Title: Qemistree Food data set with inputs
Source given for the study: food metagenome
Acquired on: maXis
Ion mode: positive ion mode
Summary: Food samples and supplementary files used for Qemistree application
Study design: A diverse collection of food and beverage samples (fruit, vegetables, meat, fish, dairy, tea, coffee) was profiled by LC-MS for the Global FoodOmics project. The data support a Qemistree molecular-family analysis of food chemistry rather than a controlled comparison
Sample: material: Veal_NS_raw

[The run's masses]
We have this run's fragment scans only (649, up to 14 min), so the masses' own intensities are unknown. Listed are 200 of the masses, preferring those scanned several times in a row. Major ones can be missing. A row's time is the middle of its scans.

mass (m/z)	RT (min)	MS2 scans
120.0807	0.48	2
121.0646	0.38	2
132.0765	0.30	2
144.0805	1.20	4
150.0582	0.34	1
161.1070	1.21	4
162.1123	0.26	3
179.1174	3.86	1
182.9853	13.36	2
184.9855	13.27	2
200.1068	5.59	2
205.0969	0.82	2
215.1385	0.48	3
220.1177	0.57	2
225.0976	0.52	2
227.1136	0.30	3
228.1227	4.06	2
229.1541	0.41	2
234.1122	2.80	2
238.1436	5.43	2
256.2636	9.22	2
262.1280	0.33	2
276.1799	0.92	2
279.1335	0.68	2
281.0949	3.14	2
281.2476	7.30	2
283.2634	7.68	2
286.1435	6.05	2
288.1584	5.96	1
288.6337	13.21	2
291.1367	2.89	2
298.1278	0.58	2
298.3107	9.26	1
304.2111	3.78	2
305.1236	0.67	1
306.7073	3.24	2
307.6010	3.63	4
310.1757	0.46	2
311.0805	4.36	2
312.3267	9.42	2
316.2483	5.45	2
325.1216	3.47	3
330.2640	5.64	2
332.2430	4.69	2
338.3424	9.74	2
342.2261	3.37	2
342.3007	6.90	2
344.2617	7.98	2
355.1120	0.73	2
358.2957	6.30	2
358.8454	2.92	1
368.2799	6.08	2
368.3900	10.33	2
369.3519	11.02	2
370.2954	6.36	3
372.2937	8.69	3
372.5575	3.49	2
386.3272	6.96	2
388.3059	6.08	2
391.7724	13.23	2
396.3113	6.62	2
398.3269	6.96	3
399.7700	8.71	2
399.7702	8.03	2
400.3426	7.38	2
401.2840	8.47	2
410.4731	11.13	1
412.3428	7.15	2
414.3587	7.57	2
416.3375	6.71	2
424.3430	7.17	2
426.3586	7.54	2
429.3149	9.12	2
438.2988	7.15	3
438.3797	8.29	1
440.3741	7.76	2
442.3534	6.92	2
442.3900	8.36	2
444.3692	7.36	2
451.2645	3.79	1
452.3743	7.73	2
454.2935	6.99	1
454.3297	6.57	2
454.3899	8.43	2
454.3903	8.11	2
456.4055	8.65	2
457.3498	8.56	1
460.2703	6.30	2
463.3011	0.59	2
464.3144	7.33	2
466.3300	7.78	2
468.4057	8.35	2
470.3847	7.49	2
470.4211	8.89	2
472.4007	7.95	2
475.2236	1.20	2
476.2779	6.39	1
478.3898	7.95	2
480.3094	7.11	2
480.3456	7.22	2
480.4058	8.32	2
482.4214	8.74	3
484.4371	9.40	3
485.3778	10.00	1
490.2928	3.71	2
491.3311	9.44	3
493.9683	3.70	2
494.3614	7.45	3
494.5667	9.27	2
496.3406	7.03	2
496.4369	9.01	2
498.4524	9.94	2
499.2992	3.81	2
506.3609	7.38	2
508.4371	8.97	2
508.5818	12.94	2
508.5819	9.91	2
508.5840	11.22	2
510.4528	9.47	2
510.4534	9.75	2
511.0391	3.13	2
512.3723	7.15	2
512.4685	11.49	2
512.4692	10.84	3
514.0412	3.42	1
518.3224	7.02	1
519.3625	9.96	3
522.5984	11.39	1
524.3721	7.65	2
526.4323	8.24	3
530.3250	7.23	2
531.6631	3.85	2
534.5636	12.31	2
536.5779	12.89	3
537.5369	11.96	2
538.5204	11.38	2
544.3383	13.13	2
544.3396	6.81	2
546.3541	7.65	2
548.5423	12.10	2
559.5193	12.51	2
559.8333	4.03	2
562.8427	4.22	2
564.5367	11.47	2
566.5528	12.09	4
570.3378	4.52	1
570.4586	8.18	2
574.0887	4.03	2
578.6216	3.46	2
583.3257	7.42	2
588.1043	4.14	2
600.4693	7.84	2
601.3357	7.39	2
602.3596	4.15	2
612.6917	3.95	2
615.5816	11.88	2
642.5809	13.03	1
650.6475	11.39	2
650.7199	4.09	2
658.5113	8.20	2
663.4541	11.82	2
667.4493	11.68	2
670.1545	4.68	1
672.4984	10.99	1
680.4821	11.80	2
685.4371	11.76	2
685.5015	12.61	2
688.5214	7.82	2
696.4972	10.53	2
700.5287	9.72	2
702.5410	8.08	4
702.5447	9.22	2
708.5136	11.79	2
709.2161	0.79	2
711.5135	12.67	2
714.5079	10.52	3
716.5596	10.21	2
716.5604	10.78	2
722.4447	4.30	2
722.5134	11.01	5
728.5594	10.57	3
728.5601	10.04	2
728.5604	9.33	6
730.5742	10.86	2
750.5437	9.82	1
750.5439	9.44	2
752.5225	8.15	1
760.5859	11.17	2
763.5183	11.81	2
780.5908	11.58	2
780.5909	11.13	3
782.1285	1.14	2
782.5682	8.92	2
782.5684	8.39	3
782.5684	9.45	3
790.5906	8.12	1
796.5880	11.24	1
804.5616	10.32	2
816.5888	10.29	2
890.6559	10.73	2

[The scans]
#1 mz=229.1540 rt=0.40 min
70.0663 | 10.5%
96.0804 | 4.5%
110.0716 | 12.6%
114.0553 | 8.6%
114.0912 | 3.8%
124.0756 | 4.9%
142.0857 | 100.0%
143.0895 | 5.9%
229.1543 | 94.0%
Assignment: [M]+ of C11H21N2O3; best candidate, uncertain: Tmap, CC(C(=O)N1CCCC1C(=O)[O-])[N+](C)(C)C. Confidence 0.68.
Chance of each structure:
Tmap, CC(C(=O)N1CCCC1C(=O)[O-])[N+](C)(C)C as [M]+, p=0.68
C[N+](C)(C)CCC(=O)N1CCCC1C(=O)O as [M]+ (in silico), p=0.03
none of these, p=0.29
Peak assignments:
m/z 96.0804 C6H10N+
m/z 114.0553 C5H8NO2+
m/z 124.0756 C7H10NO+
m/z 142.0857 C7H12NO2+ (C4H9NO lost)
m/z 229.1543 C11H21N2O3+ (precursor)

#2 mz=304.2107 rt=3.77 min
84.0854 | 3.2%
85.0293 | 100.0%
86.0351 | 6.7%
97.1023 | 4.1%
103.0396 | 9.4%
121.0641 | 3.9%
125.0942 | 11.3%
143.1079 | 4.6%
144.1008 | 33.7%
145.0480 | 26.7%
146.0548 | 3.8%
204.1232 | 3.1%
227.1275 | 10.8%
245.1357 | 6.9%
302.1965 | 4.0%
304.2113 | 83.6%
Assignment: [M+H]+ of CAR 8:0;O, C15H29NO5 (rule-based lipid annotation).
Peak assignments:
m/z 85.0293 C4H5O2+
m/z 103.0396 C4H7O3+
m/z 227.1275 C12H19O4+
m/z 304.2113 C15H30NO5+ (precursor)

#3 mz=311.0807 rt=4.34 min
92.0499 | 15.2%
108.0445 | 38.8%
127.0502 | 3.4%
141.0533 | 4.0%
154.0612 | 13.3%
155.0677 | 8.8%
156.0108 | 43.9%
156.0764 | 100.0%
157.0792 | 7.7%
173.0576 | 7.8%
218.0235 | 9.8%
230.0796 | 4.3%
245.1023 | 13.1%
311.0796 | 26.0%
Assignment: [M+H]+ of C12H14N4O4S, probably Sulfadimethoxine, COc1cc(NS(=O)(=O)c2ccc(N)cc2)nc(OC)n1. Confidence 0.79.
Chance of each structure for C12H14N4O4S [M+H]+:
Sulfadimethoxine, COc1cc(NS(=O)(=O)c2ccc(N)cc2)nc(OC)n1, p=0.79
sulphamoprine, COc1cc(OC)nc(NS(=O)(=O)c2ccc(N)cc2)n1, p=0.09
Sulfadoxine, COc1ncnc(NS(=O)(=O)c2ccc(N)cc2)c1OC, p=0.05
none of these, p=0.07
Peak assignments:
m/z 92.0499 C6H6N+
m/z 108.0445 C6H6NO+
m/z 154.0612 C6H8N3O2+
m/z 156.0108 C6H6NO2S+
m/z 156.0764 C6H10N3O2+
m/z 218.0235 C6H8N3O4S+ (C6H7N lost)
m/z 245.1023 C12H13N4O2+ (H2O2S lost)
m/z 311.0796 C12H15N4O4S+ (precursor)

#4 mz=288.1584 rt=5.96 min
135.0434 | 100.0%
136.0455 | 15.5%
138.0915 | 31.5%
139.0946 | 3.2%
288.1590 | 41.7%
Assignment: [M+H]+ of C17H21NO3, probably Piperanine, O=C(C=CCCc1ccc2c(c1)OCO2)N1CCCCC1. Confidence 0.84. Class: Benzodioxoles.
Chance of each structure for C17H21NO3 [M+H]+:
Piperanine, O=C(C=CCCc1ccc2c(c1)OCO2)N1CCCCC1, p=0.84
none of these, p=0.16
Peak assignments:
m/z 135.0434 C8H7O2+ methylenedioxybenzyl or methoxybenzoyl
m/z 138.0915 C8H12NO+
m/z 288.1590 C17H22NO3+ (precursor)

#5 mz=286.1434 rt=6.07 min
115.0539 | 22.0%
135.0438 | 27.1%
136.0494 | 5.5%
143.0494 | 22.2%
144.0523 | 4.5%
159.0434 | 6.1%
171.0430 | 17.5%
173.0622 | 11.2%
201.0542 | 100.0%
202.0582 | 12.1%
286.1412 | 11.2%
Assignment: Piperine, C17H19NO3, [M+H]+, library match (level 2). SMILES O=C(C=CC=Cc1ccc2c(c1)OCO2)N1CCCCC1. Compound class: Alkaloids and derivatives.
Peak assignments:
m/z 115.0539 C9H7+
m/z 135.0438 C8H7O2+
m/z 143.0494 C10H7O+
m/z 159.0434 C10H7O2+
m/z 201.0542 C12H9O3+ (C5H11N lost)
m/z 286.1412 C17H20NO3+ (precursor)

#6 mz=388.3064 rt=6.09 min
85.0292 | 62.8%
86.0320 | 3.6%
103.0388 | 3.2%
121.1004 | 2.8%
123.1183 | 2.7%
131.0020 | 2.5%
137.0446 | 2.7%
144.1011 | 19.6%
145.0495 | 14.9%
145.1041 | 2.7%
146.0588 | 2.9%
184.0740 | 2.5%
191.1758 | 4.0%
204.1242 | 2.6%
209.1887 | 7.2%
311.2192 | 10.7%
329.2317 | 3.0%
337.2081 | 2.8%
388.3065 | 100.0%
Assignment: Level 3: CAR 14:0;O | C21H41NO5 | [M+H]+.
Peak assignments:
m/z 85.0292 C4H5O2+
m/z 103.0388 C4H7O3+
m/z 121.1004 C9H13+
m/z 137.0446 C4H9O5+
m/z 144.1011 C7H14NO2+
m/z 145.0495 C6H9O4+
m/z 204.1242 C9H18NO4+
m/z 329.2317 C18H33O5+ (C3H9N lost)
m/z 388.3065 C21H42NO5+ (precursor)

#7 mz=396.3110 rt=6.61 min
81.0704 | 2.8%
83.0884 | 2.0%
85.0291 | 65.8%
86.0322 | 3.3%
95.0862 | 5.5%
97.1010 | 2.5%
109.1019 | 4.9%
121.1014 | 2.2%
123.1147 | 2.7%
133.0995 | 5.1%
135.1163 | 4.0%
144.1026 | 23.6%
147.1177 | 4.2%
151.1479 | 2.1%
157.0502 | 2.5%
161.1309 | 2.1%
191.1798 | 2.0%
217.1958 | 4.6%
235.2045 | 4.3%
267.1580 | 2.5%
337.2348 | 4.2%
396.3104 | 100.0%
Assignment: [M+H]+ of CAR 16:2, C23H41NO4 (rule-based lipid annotation). Double-bond position and branching are not determined.
Peak assignments:
m/z 81.0704 C6H9+
m/z 85.0291 C4H5O2+
m/z 95.0862 C7H11+
m/z 109.1019 C8H13+
m/z 135.1163 C10H15+
m/z 144.1026 C7H14NO2+
m/z 147.1177 C11H15+
m/z 217.1958 C16H25+
m/z 235.2045 C16H27O+
m/z 396.3104 C23H42NO4+ (precursor)

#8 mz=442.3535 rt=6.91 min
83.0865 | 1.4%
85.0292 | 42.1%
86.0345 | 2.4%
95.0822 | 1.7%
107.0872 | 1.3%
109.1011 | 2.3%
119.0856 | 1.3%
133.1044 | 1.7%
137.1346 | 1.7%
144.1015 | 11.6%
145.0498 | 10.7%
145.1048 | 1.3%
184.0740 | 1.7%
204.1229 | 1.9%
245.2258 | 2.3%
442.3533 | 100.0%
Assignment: Lipid: CAR 18:1;O (C25H47NO5, [M+H]+). The places of the oxygens and of any double bond are not determined.
Peak assignments:
m/z 85.0292 C4H5O2+
m/z 109.1011 C8H13+
m/z 144.1015 C7H14NO2+
m/z 145.0498 C6H9O4+
m/z 204.1229 C9H18NO4+
m/z 442.3533 C25H48NO5+ (precursor)

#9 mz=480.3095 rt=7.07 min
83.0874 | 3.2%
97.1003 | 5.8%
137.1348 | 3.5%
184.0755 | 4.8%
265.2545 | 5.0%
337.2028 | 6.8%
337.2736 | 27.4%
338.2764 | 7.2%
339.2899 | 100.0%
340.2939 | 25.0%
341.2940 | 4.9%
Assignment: LPE 18:1, C23H46NO7P, [M+H]+; lysophosphatidylethanolamine by its class-specific fragments.
Peak assignments:
m/z 337.2736 C21H37O3+
m/z 339.2899 C21H39O3+

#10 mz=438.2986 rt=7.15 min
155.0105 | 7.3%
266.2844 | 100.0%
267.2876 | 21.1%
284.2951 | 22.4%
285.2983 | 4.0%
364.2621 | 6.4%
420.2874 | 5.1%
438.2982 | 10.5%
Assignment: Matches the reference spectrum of LPE O-16:1: C21H44NO6P, ion [M+H]+. Double-bond position and branching are not determined.
Peak assignments:
m/z 155.0105 C3H8O5P+
m/z 266.2844 C18H36N+
m/z 284.2951 C18H38NO+
m/z 364.2621 C18H39NO4P+ (C3H6O2 lost)
m/z 420.2874 C21H43NO5P+ (H2O lost)
m/z 438.2982 C21H45NO6P+ (precursor)

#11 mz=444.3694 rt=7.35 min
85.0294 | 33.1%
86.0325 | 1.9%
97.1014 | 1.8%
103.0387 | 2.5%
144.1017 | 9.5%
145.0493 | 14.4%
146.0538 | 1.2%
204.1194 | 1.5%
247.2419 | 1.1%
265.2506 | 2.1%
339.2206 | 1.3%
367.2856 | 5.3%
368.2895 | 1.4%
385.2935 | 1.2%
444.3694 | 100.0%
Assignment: Lipid: CAR 18:0;O (C25H49NO5, [M+H]+).
Peak assignments:
m/z 85.0294 C4H5O2+
m/z 97.1014 C7H13+
m/z 103.0387 C4H7O3+
m/z 144.1017 C7H14NO2+
m/z 145.0493 C6H9O4+
m/z 367.2856 C22H39O4+
m/z 444.3694 C25H50NO5+ (precursor)

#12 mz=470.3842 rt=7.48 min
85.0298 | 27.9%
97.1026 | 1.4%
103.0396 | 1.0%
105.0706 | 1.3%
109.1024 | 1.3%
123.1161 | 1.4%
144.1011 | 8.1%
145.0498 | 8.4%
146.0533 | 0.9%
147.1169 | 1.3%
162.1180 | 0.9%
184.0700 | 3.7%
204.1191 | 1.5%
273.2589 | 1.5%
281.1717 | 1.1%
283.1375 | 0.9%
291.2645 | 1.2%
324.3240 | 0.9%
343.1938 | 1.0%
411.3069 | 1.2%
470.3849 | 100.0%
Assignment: [M+H]+ of CAR 20:1;O, C27H51NO5 (rule-based lipid annotation).
Peak assignments:
m/z 105.0706 C8H9+
m/z 123.1161 C9H15+
m/z 144.1011 C7H14NO2+
m/z 145.0498 C6H9O4+
m/z 147.1169 C11H15+
m/z 470.3849 C27H52NO5+ (precursor)

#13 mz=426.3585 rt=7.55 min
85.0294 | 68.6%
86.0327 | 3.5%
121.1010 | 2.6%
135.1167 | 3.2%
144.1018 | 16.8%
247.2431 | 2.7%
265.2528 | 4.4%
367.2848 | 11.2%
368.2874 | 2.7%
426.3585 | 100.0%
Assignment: CAR 18:1, C25H47NO4, [M+H]+ (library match).
Peak assignments:
m/z 85.0294 C4H5O2+
m/z 135.1167 C10H15+
m/z 144.1018 C7H14NO2+
m/z 247.2431 C18H31+
m/z 265.2528 C18H33O+
m/z 367.2848 C22H39O4+ (C3H9N lost)
m/z 426.3585 C25H48NO4+ (precursor)

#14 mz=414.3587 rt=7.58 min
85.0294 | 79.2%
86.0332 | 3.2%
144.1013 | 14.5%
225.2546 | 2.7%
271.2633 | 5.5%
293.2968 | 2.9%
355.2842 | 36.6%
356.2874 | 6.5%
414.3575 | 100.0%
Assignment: Fragments are those of a acylcarnitine. Mass fits CAR 17:0, C24H47NO4, as [M+H]+.
Peak assignments:
m/z 85.0294 C4H5O2+
m/z 144.1013 C7H14NO2+
m/z 271.2633 C17H35O2+
m/z 355.2842 C21H39O4+ (C3H9N lost)
m/z 414.3575 C24H48NO4+ (precursor)

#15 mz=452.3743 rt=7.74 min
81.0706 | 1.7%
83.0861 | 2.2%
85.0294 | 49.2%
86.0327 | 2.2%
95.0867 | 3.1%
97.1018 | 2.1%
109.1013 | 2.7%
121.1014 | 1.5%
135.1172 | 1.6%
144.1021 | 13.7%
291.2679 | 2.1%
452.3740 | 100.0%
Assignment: Level 3: CAR 20:2 | C27H49NO4 | [M+H]+.
Peak assignments:
m/z 83.0861 C6H11+
m/z 85.0294 C4H5O2+
m/z 97.1018 C7H13+
m/z 109.1013 C8H13+
m/z 144.1021 C7H14NO2+
m/z 291.2679 C20H35O+
m/z 452.3740 C27H50NO4+ (precursor)

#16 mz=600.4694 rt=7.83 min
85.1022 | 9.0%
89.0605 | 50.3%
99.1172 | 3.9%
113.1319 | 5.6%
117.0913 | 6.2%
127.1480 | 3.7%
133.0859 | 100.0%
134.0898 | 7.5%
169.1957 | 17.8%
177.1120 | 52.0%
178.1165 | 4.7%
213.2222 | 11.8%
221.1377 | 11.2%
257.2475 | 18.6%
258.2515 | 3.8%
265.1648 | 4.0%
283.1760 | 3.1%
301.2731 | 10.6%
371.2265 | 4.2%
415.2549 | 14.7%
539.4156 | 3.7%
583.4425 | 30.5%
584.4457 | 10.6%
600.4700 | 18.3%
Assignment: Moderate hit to Polidocanol, CCCCCCCCCCCCOCCOCCOCCOCCOCCOCCOCCOCCOCCO; C30H62O10 as [M+NH4]+. The formula is firmer than the structure. The spectrum does not place double bonds or branches. Belongs to Organic oxygen compounds > Organooxygen compounds.
Peak assignments:
m/z 85.1022 C6H13+
m/z 89.0605 C4H9O2+
m/z 99.1172 C7H15+
m/z 113.1319 C8H17+
m/z 117.0913 C6H13O2+
m/z 127.1480 C9H19+
m/z 133.0859 C6H13O3+
m/z 169.1957 C12H25+
m/z 177.1120 C8H17O4+
m/z 213.2222 C14H29O+
m/z 221.1377 C10H21O5+
m/z 257.2475 C16H33O2+
m/z 265.1648 C12H25O6+
m/z 283.1760 C12H27O7+
m/z 301.2731 C18H37O3+
m/z 371.2265 C16H35O9+
m/z 415.2549 C18H39O10+
m/z 583.4425 C30H63O10+ (NH3 lost)
m/z 600.4700 C30H66NO10+ (precursor)

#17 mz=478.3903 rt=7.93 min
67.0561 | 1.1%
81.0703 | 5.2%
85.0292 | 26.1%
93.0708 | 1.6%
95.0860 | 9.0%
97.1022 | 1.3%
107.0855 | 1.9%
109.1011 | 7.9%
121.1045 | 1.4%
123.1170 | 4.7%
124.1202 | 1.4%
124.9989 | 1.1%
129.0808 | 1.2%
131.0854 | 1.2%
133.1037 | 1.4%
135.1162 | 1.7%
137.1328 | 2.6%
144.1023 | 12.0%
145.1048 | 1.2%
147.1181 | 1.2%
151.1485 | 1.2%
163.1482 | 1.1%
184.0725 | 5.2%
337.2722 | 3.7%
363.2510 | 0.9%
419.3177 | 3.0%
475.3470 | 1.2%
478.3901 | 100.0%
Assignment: acylcarnitine; CAR 22:3; C29H51NO4; [M+H]+. Double-bond position and branching are not determined.
Peak assignments:
m/z 81.0703 C6H9+
m/z 85.0292 C4H5O2+
m/z 93.0708 C7H9+
m/z 95.0860 C7H11+
m/z 97.1022 C7H13+
m/z 107.0855 C8H11+
m/z 109.1011 C8H13+
m/z 123.1170 C9H15+
m/z 131.0854 C10H11+
m/z 135.1162 C10H15+
m/z 137.1328 C10H17+
m/z 144.1023 C7H14NO2+
m/z 151.1485 C11H19+
m/z 163.1482 C12H19+
m/z 337.2722 C21H37O3+
m/z 419.3177 C26H43O4+ (C3H9N lost)
m/z 478.3901 C29H52NO4+ (precursor)

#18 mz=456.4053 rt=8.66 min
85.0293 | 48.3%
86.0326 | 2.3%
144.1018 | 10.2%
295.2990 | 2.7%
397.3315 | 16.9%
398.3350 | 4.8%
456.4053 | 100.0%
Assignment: acylcarnitine; CAR 20:0; C27H53NO4; [M+H]+.
Peak assignments:
m/z 85.0293 C4H5O2+
m/z 144.1018 C7H14NO2+
m/z 295.2990 C20H39O+
m/z 397.3315 C24H45O4+ (C3H9N lost)
m/z 456.4053 C27H54NO4+ (precursor)

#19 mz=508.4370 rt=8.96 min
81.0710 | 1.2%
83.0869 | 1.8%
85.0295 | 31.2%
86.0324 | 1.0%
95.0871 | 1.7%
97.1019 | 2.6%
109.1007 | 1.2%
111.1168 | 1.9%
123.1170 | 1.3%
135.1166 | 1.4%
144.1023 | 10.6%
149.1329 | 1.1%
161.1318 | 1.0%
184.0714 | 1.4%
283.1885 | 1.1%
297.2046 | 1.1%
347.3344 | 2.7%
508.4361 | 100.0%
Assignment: acylcarnitine; CAR 24:2; C31H57NO4; [M+H]+. The chain is known only by its carbons and double bonds.
Peak assignments:
m/z 85.0295 C4H5O2+
m/z 97.1019 C7H13+
m/z 111.1168 C8H15+
m/z 123.1170 C9H15+
m/z 135.1166 C10H15+
m/z 144.1023 C7H14NO2+
m/z 508.4361 C31H58NO4+ (precursor)

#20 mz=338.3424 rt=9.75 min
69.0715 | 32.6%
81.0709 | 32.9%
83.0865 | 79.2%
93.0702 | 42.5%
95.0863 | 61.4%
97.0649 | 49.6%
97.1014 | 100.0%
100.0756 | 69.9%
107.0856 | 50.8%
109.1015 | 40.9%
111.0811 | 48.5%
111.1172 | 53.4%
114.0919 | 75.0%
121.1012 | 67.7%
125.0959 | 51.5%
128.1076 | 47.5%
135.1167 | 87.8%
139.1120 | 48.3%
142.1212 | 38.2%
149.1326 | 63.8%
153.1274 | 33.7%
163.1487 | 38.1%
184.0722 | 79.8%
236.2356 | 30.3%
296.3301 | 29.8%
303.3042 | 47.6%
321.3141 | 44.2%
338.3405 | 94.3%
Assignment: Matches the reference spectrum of FA 22:1 amide: C22H43NO, ion [M+H]+.
Peak assignments:
m/z 81.0709 C6H9+
m/z 83.0865 C6H11+
m/z 93.0702 C7H9+
m/z 95.0863 C7H11+
m/z 97.0649 C6H9O+
m/z 97.1014 C7H13+
m/z 100.0756 C5H10NO+
m/z 107.0856 C8H11+
m/z 109.1015 C8H13+
m/z 111.0811 C7H11O+
m/z 111.1172 C8H15+
m/z 114.0919 C6H12NO+
m/z 121.1012 C9H13+
m/z 125.0959 C8H13O+
m/z 128.1076 C7H14NO+
m/z 135.1167 C10H15+
m/z 139.1120 C9H15O+
m/z 149.1326 C11H17+
m/z 153.1274 C10H17O+
m/z 163.1487 C12H19+
m/z 303.3042 C22H39+ (H2O + NH3 lost)
m/z 321.3141 C22H41O+ (NH3 lost)
m/z 338.3405 C22H44NO+ (precursor)

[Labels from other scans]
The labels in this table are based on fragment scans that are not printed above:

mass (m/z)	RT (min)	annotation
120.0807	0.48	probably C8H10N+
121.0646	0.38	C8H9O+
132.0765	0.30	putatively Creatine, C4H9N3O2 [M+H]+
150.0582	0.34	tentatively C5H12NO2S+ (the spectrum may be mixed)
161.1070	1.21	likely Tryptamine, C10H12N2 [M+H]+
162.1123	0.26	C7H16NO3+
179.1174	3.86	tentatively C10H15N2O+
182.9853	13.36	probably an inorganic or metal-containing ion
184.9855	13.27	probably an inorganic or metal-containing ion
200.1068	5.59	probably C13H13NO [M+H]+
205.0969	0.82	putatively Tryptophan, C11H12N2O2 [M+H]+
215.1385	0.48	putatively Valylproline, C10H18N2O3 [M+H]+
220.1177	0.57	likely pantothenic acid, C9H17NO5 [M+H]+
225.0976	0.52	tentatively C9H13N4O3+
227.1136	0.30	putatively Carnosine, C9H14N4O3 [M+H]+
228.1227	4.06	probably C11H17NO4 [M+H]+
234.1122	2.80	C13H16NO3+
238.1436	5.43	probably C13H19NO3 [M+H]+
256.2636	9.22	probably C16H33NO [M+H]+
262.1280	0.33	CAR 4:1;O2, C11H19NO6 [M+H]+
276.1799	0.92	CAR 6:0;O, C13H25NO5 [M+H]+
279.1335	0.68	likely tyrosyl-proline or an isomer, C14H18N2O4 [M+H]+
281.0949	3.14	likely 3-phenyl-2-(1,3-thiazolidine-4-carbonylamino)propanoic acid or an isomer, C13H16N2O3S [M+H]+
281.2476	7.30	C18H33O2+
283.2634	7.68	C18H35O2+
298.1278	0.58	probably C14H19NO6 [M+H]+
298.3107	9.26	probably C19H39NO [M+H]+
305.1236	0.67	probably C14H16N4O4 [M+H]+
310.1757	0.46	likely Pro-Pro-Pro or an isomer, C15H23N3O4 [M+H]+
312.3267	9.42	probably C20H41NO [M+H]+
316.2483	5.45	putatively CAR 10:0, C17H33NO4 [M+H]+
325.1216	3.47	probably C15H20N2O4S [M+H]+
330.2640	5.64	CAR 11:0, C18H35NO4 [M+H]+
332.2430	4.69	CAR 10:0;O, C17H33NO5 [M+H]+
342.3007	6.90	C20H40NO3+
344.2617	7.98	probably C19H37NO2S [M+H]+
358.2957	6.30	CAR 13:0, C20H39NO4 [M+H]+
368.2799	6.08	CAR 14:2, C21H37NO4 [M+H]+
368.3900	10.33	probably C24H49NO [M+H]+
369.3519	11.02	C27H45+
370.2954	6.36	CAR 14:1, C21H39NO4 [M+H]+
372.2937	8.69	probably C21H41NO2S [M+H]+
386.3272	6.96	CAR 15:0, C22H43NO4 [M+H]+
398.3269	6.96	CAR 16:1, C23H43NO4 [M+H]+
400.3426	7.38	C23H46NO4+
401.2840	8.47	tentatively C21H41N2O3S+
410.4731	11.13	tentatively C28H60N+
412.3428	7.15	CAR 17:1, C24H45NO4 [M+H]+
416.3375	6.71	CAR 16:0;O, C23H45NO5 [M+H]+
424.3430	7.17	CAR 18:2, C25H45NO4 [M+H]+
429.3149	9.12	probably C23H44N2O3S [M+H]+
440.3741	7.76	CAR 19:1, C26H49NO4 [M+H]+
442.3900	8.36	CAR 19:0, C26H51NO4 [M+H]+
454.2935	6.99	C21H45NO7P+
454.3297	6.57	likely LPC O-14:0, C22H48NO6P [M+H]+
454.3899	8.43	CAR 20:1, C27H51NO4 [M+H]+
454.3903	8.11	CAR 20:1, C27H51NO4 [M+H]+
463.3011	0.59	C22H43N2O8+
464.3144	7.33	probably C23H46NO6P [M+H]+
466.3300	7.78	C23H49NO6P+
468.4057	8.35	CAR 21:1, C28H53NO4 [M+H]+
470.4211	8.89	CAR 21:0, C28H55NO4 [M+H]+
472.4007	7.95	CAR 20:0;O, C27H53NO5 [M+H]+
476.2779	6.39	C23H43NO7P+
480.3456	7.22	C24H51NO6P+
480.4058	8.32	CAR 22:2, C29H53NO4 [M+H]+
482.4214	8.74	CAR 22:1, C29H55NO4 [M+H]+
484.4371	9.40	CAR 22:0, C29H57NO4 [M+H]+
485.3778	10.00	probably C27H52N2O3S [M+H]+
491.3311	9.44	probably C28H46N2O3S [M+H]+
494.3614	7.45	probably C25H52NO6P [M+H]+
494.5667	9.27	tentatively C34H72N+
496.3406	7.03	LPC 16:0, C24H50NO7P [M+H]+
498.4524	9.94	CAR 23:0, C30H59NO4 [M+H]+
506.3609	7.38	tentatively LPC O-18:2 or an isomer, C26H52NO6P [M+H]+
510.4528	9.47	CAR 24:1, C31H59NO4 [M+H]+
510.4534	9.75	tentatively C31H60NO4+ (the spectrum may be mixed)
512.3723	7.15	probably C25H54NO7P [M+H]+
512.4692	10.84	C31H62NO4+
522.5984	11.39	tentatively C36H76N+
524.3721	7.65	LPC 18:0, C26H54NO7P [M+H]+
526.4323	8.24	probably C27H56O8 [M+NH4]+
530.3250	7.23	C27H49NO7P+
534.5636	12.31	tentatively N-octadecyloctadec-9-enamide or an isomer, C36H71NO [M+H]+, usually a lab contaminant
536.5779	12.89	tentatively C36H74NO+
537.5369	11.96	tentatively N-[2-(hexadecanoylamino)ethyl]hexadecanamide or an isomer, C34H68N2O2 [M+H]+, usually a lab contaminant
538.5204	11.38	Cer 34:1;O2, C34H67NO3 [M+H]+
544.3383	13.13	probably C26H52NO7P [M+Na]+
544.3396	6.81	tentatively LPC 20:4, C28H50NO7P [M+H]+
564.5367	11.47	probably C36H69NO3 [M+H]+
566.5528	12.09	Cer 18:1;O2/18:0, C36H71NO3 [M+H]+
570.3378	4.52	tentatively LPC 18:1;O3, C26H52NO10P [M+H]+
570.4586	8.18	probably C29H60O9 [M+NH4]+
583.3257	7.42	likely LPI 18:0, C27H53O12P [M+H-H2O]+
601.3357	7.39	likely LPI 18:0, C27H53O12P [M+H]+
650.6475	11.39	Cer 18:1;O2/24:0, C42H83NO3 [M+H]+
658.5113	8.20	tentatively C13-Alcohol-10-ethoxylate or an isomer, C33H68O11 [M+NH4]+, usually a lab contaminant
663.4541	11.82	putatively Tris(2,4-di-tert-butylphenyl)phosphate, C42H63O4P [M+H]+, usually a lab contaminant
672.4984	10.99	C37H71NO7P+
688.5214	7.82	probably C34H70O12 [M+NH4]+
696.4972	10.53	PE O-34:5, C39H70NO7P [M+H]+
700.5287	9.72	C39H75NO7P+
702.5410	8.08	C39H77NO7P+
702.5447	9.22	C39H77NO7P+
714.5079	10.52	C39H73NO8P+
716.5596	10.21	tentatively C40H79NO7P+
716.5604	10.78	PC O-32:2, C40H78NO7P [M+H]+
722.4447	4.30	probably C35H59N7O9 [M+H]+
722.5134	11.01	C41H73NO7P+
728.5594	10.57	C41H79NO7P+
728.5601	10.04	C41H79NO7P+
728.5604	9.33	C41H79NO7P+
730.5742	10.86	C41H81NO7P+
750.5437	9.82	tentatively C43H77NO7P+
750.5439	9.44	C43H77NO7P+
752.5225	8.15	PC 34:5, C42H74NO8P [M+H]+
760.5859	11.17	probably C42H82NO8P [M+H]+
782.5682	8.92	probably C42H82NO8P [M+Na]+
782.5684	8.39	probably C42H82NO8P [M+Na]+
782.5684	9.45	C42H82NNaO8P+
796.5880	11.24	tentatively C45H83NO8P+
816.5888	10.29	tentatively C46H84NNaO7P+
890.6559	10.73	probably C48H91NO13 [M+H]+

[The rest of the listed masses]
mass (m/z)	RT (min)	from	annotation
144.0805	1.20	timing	probably [M+H-NH3]+ of the molecule that gives 161.1070 (likely Tryptamine)
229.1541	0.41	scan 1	tentatively Tmap, C11H21N2O3 [M]+
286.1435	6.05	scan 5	putatively Piperine, C17H19NO3 [M+H]+
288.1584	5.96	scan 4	likely Piperanine, C17H21NO3 [M+H]+
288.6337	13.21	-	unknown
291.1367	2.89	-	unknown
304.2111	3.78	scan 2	CAR 8:0;O, C15H29NO5 [M+H]+
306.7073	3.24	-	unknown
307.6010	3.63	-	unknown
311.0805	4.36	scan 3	likely Sulfadimethoxine, C12H14N4O4S [M+H]+, often an added standard
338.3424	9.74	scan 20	putatively FA 22:1 amide, C22H43NO [M+H]+, usually a lab contaminant
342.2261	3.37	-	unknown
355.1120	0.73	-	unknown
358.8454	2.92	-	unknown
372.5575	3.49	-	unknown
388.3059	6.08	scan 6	CAR 14:0;O, C21H41NO5 [M+H]+
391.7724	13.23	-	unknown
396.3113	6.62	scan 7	CAR 16:2, C23H41NO4 [M+H]+
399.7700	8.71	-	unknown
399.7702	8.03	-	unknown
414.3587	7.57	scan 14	CAR 17:0, C24H47NO4 [M+H]+
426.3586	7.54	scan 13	putatively CAR 18:1, C25H47NO4 [M+H]+
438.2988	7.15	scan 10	putatively LPE O-16:1, C21H44NO6P [M+H]+
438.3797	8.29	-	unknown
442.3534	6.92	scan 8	CAR 18:1;O, C25H47NO5 [M+H]+
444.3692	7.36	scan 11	CAR 18:0;O, C25H49NO5 [M+H]+
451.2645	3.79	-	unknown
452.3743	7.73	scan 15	CAR 20:2, C27H49NO4 [M+H]+
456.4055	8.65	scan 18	CAR 20:0, C27H53NO4 [M+H]+
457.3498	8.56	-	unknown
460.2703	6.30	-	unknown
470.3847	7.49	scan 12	CAR 20:1;O, C27H51NO5 [M+H]+
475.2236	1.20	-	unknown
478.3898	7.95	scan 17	CAR 22:3, C29H51NO4 [M+H]+
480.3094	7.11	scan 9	LPE 18:1, C23H46NO7P [M+H]+
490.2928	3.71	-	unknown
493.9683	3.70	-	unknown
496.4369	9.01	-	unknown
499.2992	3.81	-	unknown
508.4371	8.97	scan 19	CAR 24:2, C31H57NO4 [M+H]+
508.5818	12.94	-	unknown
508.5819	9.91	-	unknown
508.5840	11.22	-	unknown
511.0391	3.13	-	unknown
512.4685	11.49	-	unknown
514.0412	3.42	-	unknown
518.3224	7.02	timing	probably [M+Na]+ of the molecule that gives 496.3406 (LPC 16:0)
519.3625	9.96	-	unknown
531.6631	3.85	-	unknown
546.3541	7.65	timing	probably [M+Na]+ of the molecule that gives 524.3721 (LPC 18:0)
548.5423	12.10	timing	probably [M+H-H2O]+ of the molecule that gives 566.5528 (Cer 18:1;O2/18:0)
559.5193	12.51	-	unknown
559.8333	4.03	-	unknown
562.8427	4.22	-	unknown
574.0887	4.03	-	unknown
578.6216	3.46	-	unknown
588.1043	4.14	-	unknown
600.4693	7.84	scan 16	tentatively Polidocanol or an isomer, C30H62O10 [M+NH4]+, usually a lab contaminant
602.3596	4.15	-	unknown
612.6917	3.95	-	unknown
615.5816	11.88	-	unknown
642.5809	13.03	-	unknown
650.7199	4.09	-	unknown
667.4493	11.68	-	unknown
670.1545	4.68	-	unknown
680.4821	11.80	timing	probably [M+NH4]+ of the molecule that gives 663.4541 (putatively Tris(2,4-di-tert-butylphenyl)phosphate), usually a lab contaminant
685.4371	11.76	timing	probably [M+Na]+ of the molecule that gives 663.4541 (putatively Tris(2,4-di-tert-butylphenyl)phosphate), usually a lab contaminant
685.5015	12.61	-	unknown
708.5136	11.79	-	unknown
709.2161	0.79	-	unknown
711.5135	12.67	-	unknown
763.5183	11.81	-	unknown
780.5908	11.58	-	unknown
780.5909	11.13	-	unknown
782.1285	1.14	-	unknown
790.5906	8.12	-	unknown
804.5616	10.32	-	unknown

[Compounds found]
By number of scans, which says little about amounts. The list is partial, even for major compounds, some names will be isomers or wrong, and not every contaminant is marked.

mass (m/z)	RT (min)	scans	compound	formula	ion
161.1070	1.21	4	likely Tryptamine	C10H12N2	[M+H]+
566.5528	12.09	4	Cer 18:1;O2/18:0	C36H71NO3	[M+H]+
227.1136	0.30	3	putatively Carnosine	C9H14N4O3	[M+H]+
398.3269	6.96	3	CAR 16:1	C23H43NO4	[M+H]+
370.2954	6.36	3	CAR 14:1	C21H39NO4	[M+H]+
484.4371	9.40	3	CAR 22:0	C29H57NO4	[M+H]+
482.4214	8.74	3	CAR 22:1	C29H55NO4	[M+H]+
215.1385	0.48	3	putatively Valylproline	C10H18N2O3	[M+H]+
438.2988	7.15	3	putatively LPE O-16:1	C21H44NO6P	[M+H]+
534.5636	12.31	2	tentatively N-octadecyloctadec-9-enamide or an isomer, usually a lab contaminant	C36H71NO	[M+H]+
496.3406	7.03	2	LPC 16:0	C24H50NO7P	[M+H]+
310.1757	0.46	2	likely Pro-Pro-Pro or an isomer	C15H23N3O4	[M+H]+
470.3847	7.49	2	CAR 20:1;O	C27H51NO5	[M+H]+
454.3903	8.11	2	CAR 20:1	C27H51NO4	[M+H]+
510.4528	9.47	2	CAR 24:1	C31H59NO4	[M+H]+
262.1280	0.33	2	CAR 4:1;O2	C11H19NO6	[M+H]+
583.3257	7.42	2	likely LPI 18:0	C27H53O12P	[M+H-H2O]+
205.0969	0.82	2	putatively Tryptophan	C11H12N2O2	[M+H]+
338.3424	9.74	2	putatively FA 22:1 amide, usually a lab contaminant	C22H43NO	[M+H]+
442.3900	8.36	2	CAR 19:0	C26H51NO4	[M+H]+
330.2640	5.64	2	CAR 11:0	C18H35NO4	[M+H]+
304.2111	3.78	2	CAR 8:0;O	C15H29NO5	[M+H]+
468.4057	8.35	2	CAR 21:1	C28H53NO4	[M+H]+
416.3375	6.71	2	CAR 16:0;O	C23H45NO5	[M+H]+
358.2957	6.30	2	CAR 13:0	C20H39NO4	[M+H]+
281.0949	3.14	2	likely 3-phenyl-2-(1,3-thiazolidine-4-carbonylamino)propanoic acid or an isomer	C13H16N2O3S	[M+H]+
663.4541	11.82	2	putatively Tris(2,4-di-tert-butylphenyl)phosphate, usually a lab contaminant	C42H63O4P	[M+H]+
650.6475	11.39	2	Cer 18:1;O2/24:0	C42H83NO3	[M+H]+
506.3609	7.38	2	tentatively LPC O-18:2 or an isomer	C26H52NO6P	[M+H]+
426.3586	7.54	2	putatively CAR 18:1	C25H47NO4	[M+H]+
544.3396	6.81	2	tentatively LPC 20:4	C28H50NO7P	[M+H]+
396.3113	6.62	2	CAR 16:2	C23H41NO4	[M+H]+
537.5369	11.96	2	tentatively N-[2-(hexadecanoylamino)ethyl]hexadecanamide or an isomer, usually a lab contaminant	C34H68N2O2	[M+H]+
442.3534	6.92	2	CAR 18:1;O	C25H47NO5	[M+H]+
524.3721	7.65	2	LPC 18:0	C26H54NO7P	[M+H]+
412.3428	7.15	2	CAR 17:1	C24H45NO4	[M+H]+
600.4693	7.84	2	tentatively Polidocanol or an isomer, usually a lab contaminant	C30H62O10	[M+NH4]+
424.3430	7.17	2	CAR 18:2	C25H45NO4	[M+H]+
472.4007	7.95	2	CAR 20:0;O	C27H53NO5	[M+H]+
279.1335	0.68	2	likely tyrosyl-proline or an isomer	C14H18N2O4	[M+H]+
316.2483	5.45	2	putatively CAR 10:0	C17H33NO4	[M+H]+
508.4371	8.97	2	CAR 24:2	C31H57NO4	[M+H]+
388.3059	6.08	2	CAR 14:0;O	C21H41NO5	[M+H]+
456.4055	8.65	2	CAR 20:0	C27H53NO4	[M+H]+
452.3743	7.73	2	CAR 20:2	C27H49NO4	[M+H]+
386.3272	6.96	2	CAR 15:0	C22H43NO4	[M+H]+
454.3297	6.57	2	likely LPC O-14:0	C22H48NO6P	[M+H]+
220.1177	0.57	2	likely pantothenic acid	C9H17NO5	[M+H]+
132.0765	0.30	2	putatively Creatine	C4H9N3O2	[M+H]+
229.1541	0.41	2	tentatively Tmap	C11H21N2O3	[M]+
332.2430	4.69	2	CAR 10:0;O	C17H33NO5	[M+H]+
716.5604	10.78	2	PC O-32:2	C40H78NO7P	[M+H]+
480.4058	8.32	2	CAR 22:2	C29H53NO4	[M+H]+
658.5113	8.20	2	tentatively C13-Alcohol-10-ethoxylate or an isomer, usually a lab contaminant	C33H68O11	[M+NH4]+
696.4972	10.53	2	PE O-34:5	C39H70NO7P	[M+H]+
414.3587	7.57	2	CAR 17:0	C24H47NO4	[M+H]+
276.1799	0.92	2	CAR 6:0;O	C13H25NO5	[M+H]+
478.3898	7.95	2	CAR 22:3	C29H51NO4	[M+H]+
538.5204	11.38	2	Cer 34:1;O2	C34H67NO3	[M+H]+
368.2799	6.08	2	CAR 14:2	C21H37NO4	[M+H]+
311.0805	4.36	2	likely Sulfadimethoxine, often an added standard	C12H14N4O4S	[M+H]+
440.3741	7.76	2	CAR 19:1	C26H49NO4	[M+H]+
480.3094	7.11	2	LPE 18:1	C23H46NO7P	[M+H]+
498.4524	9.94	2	CAR 23:0	C30H59NO4	[M+H]+
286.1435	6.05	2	putatively Piperine	C17H19NO3	[M+H]+
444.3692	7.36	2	CAR 18:0;O	C25H49NO5	[M+H]+
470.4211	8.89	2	CAR 21:0	C28H55NO4	[M+H]+
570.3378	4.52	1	tentatively LPC 18:1;O3	C26H52NO10P	[M+H]+
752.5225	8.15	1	PC 34:5	C42H74NO8P	[M+H]+
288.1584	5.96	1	likely Piperanine	C17H21NO3	[M+H]+